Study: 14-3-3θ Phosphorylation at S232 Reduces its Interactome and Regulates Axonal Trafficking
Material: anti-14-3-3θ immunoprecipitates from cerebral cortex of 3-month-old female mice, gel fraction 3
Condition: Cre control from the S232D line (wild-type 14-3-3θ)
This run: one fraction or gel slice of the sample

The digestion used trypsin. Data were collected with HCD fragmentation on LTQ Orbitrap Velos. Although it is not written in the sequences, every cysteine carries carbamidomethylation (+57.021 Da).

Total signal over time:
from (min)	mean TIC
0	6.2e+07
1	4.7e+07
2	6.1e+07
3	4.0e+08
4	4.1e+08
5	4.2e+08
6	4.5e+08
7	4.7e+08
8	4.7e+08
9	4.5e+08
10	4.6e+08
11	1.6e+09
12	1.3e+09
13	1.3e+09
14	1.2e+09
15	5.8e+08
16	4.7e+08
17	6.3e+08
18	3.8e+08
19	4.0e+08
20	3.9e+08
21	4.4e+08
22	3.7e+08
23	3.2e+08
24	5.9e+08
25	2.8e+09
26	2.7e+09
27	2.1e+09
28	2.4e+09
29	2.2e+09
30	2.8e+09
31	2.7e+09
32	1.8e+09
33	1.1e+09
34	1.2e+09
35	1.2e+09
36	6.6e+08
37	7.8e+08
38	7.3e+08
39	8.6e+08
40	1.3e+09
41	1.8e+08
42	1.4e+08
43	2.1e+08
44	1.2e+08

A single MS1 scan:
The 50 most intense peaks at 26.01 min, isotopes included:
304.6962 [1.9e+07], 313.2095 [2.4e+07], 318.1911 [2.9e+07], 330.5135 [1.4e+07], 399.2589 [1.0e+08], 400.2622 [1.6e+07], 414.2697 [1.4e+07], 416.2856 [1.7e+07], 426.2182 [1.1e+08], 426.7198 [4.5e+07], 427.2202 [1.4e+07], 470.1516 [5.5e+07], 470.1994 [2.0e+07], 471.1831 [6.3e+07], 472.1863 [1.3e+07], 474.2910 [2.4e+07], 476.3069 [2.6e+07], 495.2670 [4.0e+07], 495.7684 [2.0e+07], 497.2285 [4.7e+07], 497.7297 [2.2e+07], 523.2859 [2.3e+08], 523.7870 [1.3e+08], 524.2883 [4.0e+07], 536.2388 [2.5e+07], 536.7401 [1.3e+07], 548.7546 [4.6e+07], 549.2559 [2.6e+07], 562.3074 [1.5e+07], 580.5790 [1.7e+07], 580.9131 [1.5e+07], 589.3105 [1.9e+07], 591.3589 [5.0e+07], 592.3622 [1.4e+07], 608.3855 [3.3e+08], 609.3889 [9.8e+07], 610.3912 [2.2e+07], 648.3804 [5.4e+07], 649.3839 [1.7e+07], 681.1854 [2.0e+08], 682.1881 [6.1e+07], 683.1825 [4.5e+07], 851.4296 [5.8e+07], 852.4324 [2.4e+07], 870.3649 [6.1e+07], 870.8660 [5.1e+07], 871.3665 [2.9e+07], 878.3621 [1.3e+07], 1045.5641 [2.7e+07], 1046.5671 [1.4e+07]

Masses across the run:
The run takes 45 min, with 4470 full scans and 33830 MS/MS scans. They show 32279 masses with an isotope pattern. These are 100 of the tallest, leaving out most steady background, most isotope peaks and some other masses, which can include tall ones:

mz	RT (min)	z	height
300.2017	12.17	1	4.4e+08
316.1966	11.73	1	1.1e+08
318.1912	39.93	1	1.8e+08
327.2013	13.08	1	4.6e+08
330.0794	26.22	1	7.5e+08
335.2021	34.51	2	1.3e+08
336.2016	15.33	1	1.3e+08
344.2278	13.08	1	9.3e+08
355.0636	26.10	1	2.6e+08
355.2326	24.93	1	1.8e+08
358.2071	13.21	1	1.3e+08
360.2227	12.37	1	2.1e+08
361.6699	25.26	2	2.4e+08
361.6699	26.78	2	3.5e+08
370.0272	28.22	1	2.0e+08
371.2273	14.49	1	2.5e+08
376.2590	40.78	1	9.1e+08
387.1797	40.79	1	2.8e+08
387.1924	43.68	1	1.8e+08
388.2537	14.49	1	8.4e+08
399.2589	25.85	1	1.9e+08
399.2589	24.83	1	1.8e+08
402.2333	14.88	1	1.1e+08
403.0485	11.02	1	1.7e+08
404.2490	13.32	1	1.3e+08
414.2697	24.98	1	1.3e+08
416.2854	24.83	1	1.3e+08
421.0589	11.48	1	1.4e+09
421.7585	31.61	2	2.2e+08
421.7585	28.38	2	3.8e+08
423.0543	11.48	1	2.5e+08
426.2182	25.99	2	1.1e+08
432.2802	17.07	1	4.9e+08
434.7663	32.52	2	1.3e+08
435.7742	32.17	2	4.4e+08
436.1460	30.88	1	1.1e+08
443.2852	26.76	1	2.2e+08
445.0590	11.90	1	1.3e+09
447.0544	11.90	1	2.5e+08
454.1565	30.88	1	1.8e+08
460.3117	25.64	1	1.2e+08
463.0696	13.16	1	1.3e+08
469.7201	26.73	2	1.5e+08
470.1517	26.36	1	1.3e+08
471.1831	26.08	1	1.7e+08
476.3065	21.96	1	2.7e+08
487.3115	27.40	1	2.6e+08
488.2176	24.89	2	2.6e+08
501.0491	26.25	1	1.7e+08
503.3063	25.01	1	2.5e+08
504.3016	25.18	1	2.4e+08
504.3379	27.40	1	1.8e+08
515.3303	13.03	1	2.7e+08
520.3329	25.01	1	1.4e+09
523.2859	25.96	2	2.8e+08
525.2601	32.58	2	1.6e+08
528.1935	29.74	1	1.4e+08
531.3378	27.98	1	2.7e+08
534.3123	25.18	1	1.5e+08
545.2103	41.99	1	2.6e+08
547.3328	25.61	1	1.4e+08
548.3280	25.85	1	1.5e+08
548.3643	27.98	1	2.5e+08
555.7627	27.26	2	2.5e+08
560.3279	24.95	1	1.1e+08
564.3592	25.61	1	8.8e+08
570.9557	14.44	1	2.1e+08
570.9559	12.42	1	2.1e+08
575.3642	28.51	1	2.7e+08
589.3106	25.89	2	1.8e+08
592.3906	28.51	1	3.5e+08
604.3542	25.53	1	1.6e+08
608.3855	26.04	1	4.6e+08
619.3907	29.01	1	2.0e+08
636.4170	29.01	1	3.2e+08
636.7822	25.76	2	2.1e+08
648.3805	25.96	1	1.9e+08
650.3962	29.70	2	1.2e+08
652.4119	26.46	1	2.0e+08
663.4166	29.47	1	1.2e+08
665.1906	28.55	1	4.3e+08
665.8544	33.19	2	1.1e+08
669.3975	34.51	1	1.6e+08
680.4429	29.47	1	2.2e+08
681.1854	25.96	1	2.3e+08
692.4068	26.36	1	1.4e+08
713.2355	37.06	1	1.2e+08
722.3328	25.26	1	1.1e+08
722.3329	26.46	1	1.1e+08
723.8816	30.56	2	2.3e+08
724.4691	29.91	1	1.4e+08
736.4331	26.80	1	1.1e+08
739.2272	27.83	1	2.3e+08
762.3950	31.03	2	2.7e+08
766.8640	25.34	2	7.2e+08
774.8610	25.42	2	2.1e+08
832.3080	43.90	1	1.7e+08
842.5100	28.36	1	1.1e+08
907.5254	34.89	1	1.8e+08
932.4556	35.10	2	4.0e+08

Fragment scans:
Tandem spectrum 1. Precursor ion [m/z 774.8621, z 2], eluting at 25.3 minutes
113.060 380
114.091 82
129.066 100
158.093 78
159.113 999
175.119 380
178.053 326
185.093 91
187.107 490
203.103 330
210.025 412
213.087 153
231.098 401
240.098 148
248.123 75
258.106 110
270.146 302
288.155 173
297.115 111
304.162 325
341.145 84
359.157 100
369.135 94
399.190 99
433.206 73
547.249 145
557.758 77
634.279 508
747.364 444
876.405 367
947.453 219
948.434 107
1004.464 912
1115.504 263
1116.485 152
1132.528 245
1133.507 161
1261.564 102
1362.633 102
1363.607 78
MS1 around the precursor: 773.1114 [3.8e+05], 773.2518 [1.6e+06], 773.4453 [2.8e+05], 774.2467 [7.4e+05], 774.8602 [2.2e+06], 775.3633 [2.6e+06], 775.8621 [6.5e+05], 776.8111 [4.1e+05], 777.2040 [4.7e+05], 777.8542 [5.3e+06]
Leading candidate: SVTEQGAELSNEER, probability 0.99
Assignments: 175.119: y1 | 304.162: y2 | 433.206: y3 | 547.249: y4 | 634.279: y5 | 747.364: y6 | 876.405: y7 | 947.453: y8 | 1004.464: y9 | 1132.528: y10 | 1261.564: y11 | 187.107: b2 | 288.155: b3 | 158.093: y1-NH3 | 1115.504: y10-NH3 | 557.758: y10-H2O++ | 270.146: b3-H2O | 399.190: b4-H2O | 159.113: a2 | 129.066: int(GA) | 203.103: int(TE-CO) | 213.087: int(TE-H2O) | 231.098: int(TE) | 240.098: int(EQ-H2O) | 258.106: int(EQ) | 341.145: int(TEQ-H2O) | 359.157: int(TEQ)

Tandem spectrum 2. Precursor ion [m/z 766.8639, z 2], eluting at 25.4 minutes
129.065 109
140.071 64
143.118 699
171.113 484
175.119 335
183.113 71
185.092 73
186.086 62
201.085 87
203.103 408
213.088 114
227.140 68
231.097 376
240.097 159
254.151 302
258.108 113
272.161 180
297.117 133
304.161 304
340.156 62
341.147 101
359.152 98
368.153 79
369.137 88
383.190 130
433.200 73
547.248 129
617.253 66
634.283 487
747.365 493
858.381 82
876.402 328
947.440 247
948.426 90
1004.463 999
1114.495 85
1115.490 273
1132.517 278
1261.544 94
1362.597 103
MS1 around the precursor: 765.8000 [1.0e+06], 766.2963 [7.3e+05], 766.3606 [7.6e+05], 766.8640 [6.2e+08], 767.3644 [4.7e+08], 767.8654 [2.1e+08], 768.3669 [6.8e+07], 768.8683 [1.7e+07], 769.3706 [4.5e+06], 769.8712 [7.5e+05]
Leading candidate: AVTEQGAELSNEER, probability 0.99
Assignments: 175.119: y1 | 304.161: y2 | 433.200: y3 | 547.248: y4 | 634.283: y5 | 747.365: y6 | 876.402: y7 | 947.440: y8 | 1004.463: y9 | 1132.517: y10 | 1261.544: y11 | 1362.597: y12 | 171.113: b2 | 272.161: b3 | 617.253: y5-NH3 | 858.381: y7-H2O | 1114.495: y10-H2O | 1115.490: y10-NH3 | 254.151: b3-H2O | 383.190: b4-H2O | 143.118: a2 | 129.065: int(GA) | 186.086: int(QG) | 201.085: int(AE) | 203.103: int(TE-CO) | 213.088: int(TE-H2O) | 231.097: int(TE) | 240.097: int(EQ-H2O) | 258.108: int(EQ) | 341.147: int(TEQ-H2O) | 359.152: int(TEQ)

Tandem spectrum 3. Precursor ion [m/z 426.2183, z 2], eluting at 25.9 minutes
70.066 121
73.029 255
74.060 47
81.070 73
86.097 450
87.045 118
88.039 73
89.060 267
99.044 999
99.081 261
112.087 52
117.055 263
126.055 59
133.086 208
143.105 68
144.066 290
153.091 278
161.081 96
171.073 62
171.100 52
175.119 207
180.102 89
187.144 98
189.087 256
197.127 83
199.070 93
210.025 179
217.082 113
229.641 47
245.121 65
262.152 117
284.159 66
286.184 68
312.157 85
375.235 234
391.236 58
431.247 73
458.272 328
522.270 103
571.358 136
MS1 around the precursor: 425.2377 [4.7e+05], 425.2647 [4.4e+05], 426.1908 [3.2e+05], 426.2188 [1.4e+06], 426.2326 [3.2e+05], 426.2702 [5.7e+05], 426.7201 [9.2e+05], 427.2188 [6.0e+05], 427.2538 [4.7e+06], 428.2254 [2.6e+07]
Leading candidate: DTLM[Oxidation]ISR, probability 0.99
Assignments: 175.119: y1 | 262.152: y2 | 375.235: y3 | 522.270: y4 | 217.082: b2 | 245.121: y2-NH3 | 458.272: y4-CH4SO | 571.358: y5-CH4SO | 199.070: b2-H2O | 312.157: b3-H2O | 88.039: a1 | 189.087: a2 | 74.060: immonium T | 86.097: immonium L/I | 112.087: immonium R-NH3

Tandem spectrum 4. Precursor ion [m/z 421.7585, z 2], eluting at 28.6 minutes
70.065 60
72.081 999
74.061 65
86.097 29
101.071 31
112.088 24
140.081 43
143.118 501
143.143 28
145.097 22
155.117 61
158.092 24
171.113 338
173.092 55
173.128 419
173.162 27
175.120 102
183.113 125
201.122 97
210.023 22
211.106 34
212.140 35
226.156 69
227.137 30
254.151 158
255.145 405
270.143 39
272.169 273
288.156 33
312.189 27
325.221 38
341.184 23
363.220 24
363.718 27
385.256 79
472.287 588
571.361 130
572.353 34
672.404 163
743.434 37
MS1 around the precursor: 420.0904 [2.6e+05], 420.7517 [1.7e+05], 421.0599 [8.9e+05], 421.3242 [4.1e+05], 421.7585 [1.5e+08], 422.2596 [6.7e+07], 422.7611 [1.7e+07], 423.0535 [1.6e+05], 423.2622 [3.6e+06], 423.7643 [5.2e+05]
Leading candidate: VATVSLPR, probability 0.99
Assignments: 175.120: y1 | 272.169: y2 | 385.256: y3 | 472.287: y4 | 571.361: y5 | 672.404: y6 | 743.434: y7 | 171.113: b2 | 158.092: y1-NH3 | 255.145: y2-NH3 | 363.220: y7-H2O++ | 254.151: b3-H2O | 143.118: a2 | 145.097: int(AT-CO) | 173.092: int(AT) | 173.128: int(TV-CO) | 183.113: int(TV-H2O) | 201.122: int(TV) | 270.143: int(TVS-H2O) | 288.156: int(TVS) | 70.065: immonium P | 72.081: immonium V | 74.061: immonium T | 86.097: immonium L/I | 112.088: immonium R-NH3

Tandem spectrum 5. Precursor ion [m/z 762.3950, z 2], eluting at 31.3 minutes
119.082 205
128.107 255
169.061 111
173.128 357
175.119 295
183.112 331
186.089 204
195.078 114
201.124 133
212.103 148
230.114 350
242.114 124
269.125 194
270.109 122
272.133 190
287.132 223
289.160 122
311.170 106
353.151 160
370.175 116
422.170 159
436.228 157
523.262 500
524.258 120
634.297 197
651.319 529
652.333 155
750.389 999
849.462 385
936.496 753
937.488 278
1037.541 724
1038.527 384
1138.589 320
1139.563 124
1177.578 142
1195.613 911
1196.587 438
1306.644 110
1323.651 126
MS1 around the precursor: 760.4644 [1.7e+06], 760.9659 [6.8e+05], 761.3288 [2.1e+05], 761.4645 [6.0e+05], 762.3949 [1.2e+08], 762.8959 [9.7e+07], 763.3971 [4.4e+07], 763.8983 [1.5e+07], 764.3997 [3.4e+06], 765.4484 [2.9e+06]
Leading candidate: VTQGTTSVVQSFNR, probability 0.99
Assignments: 175.119: y1 | 289.160: y2 | 436.228: y3 | 523.262: y4 | 651.319: y5 | 750.389: y6 | 849.462: y7 | 936.496: y8 | 1037.541: y9 | 1138.589: y10 | 1195.613: y11 | 1323.651: y12 | 201.124: b2 | 272.133: y2-NH3 | 634.297: y5-NH3 | 1177.578: y11-H2O | 1306.644: y12-NH3 | 183.112: b2-H2O | 311.170: b3-H2O | 173.128: a2 | 186.089: int(QG) | 212.103: int(TQ-H2O) | 230.114: int(TQ)

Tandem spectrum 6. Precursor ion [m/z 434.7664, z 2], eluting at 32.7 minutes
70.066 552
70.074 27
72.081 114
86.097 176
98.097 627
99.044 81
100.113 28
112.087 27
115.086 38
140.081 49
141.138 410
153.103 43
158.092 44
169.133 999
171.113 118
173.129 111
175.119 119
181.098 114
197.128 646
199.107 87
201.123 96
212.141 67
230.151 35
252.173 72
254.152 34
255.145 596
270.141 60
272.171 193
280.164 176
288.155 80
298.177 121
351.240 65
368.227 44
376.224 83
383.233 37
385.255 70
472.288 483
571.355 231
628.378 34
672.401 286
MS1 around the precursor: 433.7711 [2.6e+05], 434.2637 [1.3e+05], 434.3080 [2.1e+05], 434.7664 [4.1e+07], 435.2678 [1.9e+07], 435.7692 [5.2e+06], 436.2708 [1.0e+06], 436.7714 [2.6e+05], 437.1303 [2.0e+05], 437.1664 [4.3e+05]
Leading candidate: LSPVISPR, probability 0.90
Assignments: 175.119: y1 | 272.171: y2 | 472.288: y4 | 571.355: y5 | 201.123: b2 | 298.177: b3 | 158.092: y1-NH3 | 255.145: y2-NH3 | 280.164: b3-H2O | 173.129: a2 | 169.133: int(PV-CO) | 197.128: int(PV) | 70.066: immonium P | 72.081: immonium V | 86.097: immonium L/I | 112.087: immonium R-NH3

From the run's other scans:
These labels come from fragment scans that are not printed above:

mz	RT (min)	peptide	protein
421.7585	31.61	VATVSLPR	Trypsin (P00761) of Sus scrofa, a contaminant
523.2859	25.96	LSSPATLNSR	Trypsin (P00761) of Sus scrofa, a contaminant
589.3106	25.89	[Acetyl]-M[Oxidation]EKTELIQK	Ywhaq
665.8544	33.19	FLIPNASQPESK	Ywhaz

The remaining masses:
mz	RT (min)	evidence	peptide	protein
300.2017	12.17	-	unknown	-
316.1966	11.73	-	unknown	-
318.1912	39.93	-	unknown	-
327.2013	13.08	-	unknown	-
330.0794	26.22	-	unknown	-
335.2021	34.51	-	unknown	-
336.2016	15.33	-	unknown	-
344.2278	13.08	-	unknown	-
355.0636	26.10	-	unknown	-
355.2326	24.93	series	likely an ethoxylated polymer, one of a series 44.026 Da apart in neutral mass	-
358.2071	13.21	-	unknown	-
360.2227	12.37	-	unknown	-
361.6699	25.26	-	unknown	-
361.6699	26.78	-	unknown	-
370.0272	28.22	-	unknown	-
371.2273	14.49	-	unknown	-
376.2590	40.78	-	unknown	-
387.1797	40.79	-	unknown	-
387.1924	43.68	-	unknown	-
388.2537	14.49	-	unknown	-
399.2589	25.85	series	likely an ethoxylated polymer, one of a series 44.026 Da apart in neutral mass	-
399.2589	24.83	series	likely an ethoxylated polymer, one of a series 44.026 Da apart in neutral mass	-
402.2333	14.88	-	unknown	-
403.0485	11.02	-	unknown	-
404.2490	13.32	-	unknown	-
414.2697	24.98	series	likely an ethoxylated polymer, one of a series 44.026 Da apart in neutral mass	-
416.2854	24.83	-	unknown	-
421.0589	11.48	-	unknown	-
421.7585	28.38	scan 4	VATVSLPR	Trypsin (P00761) of Sus scrofa, a contaminant
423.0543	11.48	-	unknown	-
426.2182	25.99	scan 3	DTLM[Oxidation]ISR	-
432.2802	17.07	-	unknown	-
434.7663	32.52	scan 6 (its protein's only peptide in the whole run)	LSPVISPR	Pde4d (rests on one peptide)
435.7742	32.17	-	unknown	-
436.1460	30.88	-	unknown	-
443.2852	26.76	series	likely an ethoxylated polymer, one of a series 44.026 Da apart in neutral mass	-
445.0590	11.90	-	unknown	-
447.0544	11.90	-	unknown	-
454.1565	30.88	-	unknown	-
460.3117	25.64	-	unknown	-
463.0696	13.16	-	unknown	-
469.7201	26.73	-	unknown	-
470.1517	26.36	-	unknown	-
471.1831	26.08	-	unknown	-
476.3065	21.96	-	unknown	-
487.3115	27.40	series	likely an ethoxylated polymer, one of a series 44.026 Da apart in neutral mass	-
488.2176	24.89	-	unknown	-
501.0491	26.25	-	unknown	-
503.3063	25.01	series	likely an ethoxylated polymer, one of a series 44.026 Da apart in neutral mass	-
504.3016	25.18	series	likely an ethoxylated polymer, one of a series 44.026 Da apart in neutral mass	-
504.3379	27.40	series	likely an ethoxylated polymer, one of a series 44.026 Da apart in neutral mass	-
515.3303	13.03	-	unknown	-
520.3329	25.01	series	likely an ethoxylated polymer, one of a series 44.026 Da apart in neutral mass	-
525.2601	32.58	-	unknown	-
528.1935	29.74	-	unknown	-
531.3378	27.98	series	likely an ethoxylated polymer, one of a series 44.026 Da apart in neutral mass	-
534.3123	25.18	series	likely an ethoxylated polymer, one of a series 44.026 Da apart in neutral mass	-
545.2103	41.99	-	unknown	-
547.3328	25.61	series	likely an ethoxylated polymer, one of a series 44.026 Da apart in neutral mass	-
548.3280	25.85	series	likely an ethoxylated polymer, one of a series 44.026 Da apart in neutral mass	-
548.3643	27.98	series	likely an ethoxylated polymer, one of a series 44.026 Da apart in neutral mass	-
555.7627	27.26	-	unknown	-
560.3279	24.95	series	likely an ethoxylated polymer, one of a series 44.026 Da apart in neutral mass	-
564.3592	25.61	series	likely an ethoxylated polymer, one of a series 44.026 Da apart in neutral mass	-
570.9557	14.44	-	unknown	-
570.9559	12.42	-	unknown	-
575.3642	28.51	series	likely an ethoxylated polymer, one of a series 44.026 Da apart in neutral mass	-
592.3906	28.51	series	likely an ethoxylated polymer, one of a series 44.026 Da apart in neutral mass	-
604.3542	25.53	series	likely an ethoxylated polymer, one of a series 44.026 Da apart in neutral mass	-
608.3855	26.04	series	likely an ethoxylated polymer, one of a series 44.026 Da apart in neutral mass	-
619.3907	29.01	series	likely an ethoxylated polymer, one of a series 44.026 Da apart in neutral mass	-
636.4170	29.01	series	likely an ethoxylated polymer, one of a series 44.026 Da apart in neutral mass	-
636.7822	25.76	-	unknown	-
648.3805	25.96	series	likely an ethoxylated polymer, one of a series 44.026 Da apart in neutral mass	-
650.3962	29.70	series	likely an ethoxylated polymer, one of a series 44.026 Da apart in neutral mass	-
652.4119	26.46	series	likely an ethoxylated polymer, one of a series 44.026 Da apart in neutral mass	-
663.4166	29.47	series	likely an ethoxylated polymer, one of a series 44.026 Da apart in neutral mass	-
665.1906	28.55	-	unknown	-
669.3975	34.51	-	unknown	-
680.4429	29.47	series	likely an ethoxylated polymer, one of a series 44.026 Da apart in neutral mass	-
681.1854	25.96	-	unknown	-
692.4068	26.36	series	likely an ethoxylated polymer, one of a series 44.026 Da apart in neutral mass	-
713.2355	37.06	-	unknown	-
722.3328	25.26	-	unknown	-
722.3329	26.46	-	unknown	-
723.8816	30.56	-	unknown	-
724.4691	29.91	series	likely an ethoxylated polymer, one of a series 44.026 Da apart in neutral mass	-
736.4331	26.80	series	likely an ethoxylated polymer, one of a series 44.026 Da apart in neutral mass	-
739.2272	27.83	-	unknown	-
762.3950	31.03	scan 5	VTQGTTSVVQSFNR	-
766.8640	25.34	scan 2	AVTEQGAELSNEER	Ywhaq
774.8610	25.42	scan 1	SVTEQGAELSNEER	Ywhaz
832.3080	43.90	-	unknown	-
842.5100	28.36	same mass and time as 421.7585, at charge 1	VATVSLPR	Trypsin (P00761) of Sus scrofa, a contaminant
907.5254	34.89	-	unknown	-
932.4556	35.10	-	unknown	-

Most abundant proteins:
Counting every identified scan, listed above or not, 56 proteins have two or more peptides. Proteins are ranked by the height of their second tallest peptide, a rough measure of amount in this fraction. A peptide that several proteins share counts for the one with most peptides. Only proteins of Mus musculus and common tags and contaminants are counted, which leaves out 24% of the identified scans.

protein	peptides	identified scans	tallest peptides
Trypsin (P00761, Sus scrofa), a common contaminant	20	145	3.8e+08 2.8e+08 9.0e+07
14-3-3 protein theta (Ywhaq, P68254)	40	529	7.2e+08 2.4e+08 1.8e+08
14-3-3 protein zeta/delta (Ywhaz, P63101)	26	184	2.1e+08 1.1e+08 8.6e+07
Immunoglobulin G-binding protein G (spg, P06654, Streptococcus sp.), a common contaminant	10	57	3.0e+07 2.6e+07 2.5e+07
Complement C1q subcomponent subunit C (C1qc, Q02105)	7	63	2.3e+07 2.2e+07 1.6e+07
Complement C1q subcomponent subunit B (C1qb, P14106)	9	31	9.2e+07 1.6e+07 1.5e+07
Keratin, type II cytoskeletal 1 (KRT1, P04264, Homo sapiens), a common contaminant	33	119	2.6e+07 1.4e+07 1.2e+07
14-3-3 protein beta/alpha (Ywhab, Q9CQV8)	10	41	2.7e+07 1.4e+07 1.1e+07
Isoform 4 of Myelin basic protein (Mbp, P04370-4)	9	69	1.1e+07 1.1e+07 5.0e+06
Keratin, type I cytoskeletal 9 (KRT9, P35527, Homo sapiens), a common contaminant	23	108	2.0e+07 1.0e+07 8.1e+06
Complement C1q subcomponent subunit A (C1qa, P98086)	8	34	1.7e+07 8.8e+06 8.4e+06
14-3-3 protein gamma (Ywhag, P61982)	8	38	6.1e+07 8.3e+06 5.1e+06
Keratin, type II cytoskeletal 2 epidermal (KRT2, P35908, Homo sapiens), a common contaminant	13	27	8.7e+06 7.1e+06 3.5e+06
Keratin, type I cytoskeletal 10 (KRT10, P13645, Homo sapiens), a common contaminant	25	78	1.1e+07 6.6e+06 6.0e+06
14-3-3 protein epsilon (Ywhae, P62259)	7	30	1.5e+07 5.8e+06 3.5e+06
Kappa light chain C_region (Q65ZC0)	13	41	5.7e+06 4.4e+06 3.2e+06
Tubulin alpha-1A chain (Tuba1a, P68369) (or a close relative)	11	35	4.8e+06 4.3e+06 2.1e+06
Tubulin beta-2A chain (Tubb2a, Q7TMM9) (or a close relative)	12	31	4.9e+06 4.1e+06 2.2e+06
Actin, cytoplasmic 2 (Actg1, P63260)	12	35	4.6e+06 3.4e+06 2.6e+06
Immunoglobulin heavy constant gamma 2B (Ighg2b, P01867)	4	9	3.5e+06 3.0e+06 2.4e+06
Immunoglobulin kappa chain variable 9-120 (Igkv9-120, P01639)	3	8	3.4e+06 2.3e+06 7.8e+05
Calcium/calmodulin-dependent protein kinase type II subunit alpha (Camk2a, P11798)	6	12	2.3e+06 2.2e+06 2.0e+06
14-3-3 protein eta (Ywhah, P68510)	5	16	5.0e+06 1.9e+06 1.2e+06
Myelin proteolipid protein (Plp1, P60202)	2	5	3.4e+06 1.8e+06
Tubulin beta-4B chain (Tubb4b, P68372) (or a close relative)	4	9	2.1e+06 1.7e+06 1.5e+06
ADP/ATP translocase 1 (Slc25a4, P48962)	8	15	1.8e+06 1.4e+06 9.7e+05
ADP/ATP translocase 2 (Slc25a5, P51881)	3	5	2.2e+06 1.4e+06 4.9e+05
Calcium/calmodulin-dependent protein kinase type II subunit beta (Camk2b, P28652)	5	10	1.7e+06 1.2e+06 1.1e+06
Tubulin alpha-4A chain (Tuba4a, P68368)	3	4	1.7e+06 1.2e+06 6.2e+05
Keratin, type II cytoskeletal 5 (KRT5, P13647, Homo sapiens), a common contaminant	3	4	2.3e+06 1.2e+06 3.2e+05
Glyceraldehyde-3-phosphate dehydrogenase (Gapdh, P16858)	4	10	6.4e+06 1.1e+06 9.9e+05
Ig-like domain-containing protein (Q5XFY8) (or a close relative)	2	3	1.9e+06 1.0e+06
Beta-globin (Hbb-bs, A8DUK4)	4	10	2.7e+06 9.4e+05 5.1e+05
Immunoglobulin kappa variable 12-44 (Igkv12-44, A0A140T8M2)	2	2	1.0e+06 9.1e+05
Anti-human Langerin 2G3 lambda chain (G0YP42)	3	3	4.0e+06 8.9e+05 8.7e+05
Igk protein (Igk, I6L978)	2	3	2.2e+06 8.6e+05
H2B.U histone 2 (H2bu2, Q9D2U9) (or a close relative)	3	4	1.3e+06 8.0e+05 4.9e+05
Keratin, type I cytoskeletal 14 (KRT14, P02533, Homo sapiens), a common contaminant	3	3	2.1e+06 7.2e+05 5.7e+05
Histone H4 (H4c1, P62806)	2	3	6.6e+05 6.5e+05
Tubulin beta-4A chain (Tubb4a, Q9D6F9)	2	2	6.5e+05 6.3e+05
Non-selective voltage-gated ion channel VDAC1 (Vdac1, Q60932)	3	6	1.5e+06 6.2e+05 5.6e+05
F-actin-capping protein subunit alpha-2 (Capza2, P47754)	2	3	7.8e+05 5.8e+05
Keratin, type II cytoskeletal 6A (KRT6A, P02538, Homo sapiens), a common contaminant	2	5	5.9e+05 5.6e+05
Tubulin beta-5 chain (Tubb5, P99024)	2	3	1.1e+06 5.6e+05
Tubulin polymerization-promoting protein (Tppp, Q7TQD2)	2	3	1.9e+06 5.4e+05
Synaptosomal-associated protein 25 (Snap25, P60879)	2	2	7.2e+05 5.2e+05
Cytochrome c oxidase subunit 4 isoform 1, mitochondrial (Cox4i1, P19783)	2	4	8.3e+05 5.1e+05
Synaptogyrin-3 (Syngr3, Q8R191)	2	2	5.7e+05 4.6e+05
ATP synthase F(1) complex subunit gamma, mitochondrial (Atp5f1c, Q91VR2)	2	3	5.7e+05 4.0e+05
V-type proton ATPase subunit E 1 (Atp6v1e1, P50518)	2	3	2.9e+06 3.9e+05
Histone H2A type 1-B (H2ac4, C0HKE1) (or a close relative)	2	2	8.2e+05 3.8e+05
Cytochrome c oxidase subunit 2 (Mtco2, P00405)	2	3	9.0e+05 3.4e+05
Ras-related protein Rab-3A (Rab3a, P63011) (or a close relative)	2	3	7.9e+05 2.6e+05
Alpha globin 1 (Hba-a1, Q91VB8)	2	2	1.0e+06 1.1e+05
Malate dehydrogenase, mitochondrial (Mdh2, P08249)	2	2	4.7e+05 0
Non-selective voltage-gated ion channel VDAC2 (Vdac2, Q60930)	2	2	9.7e+05 0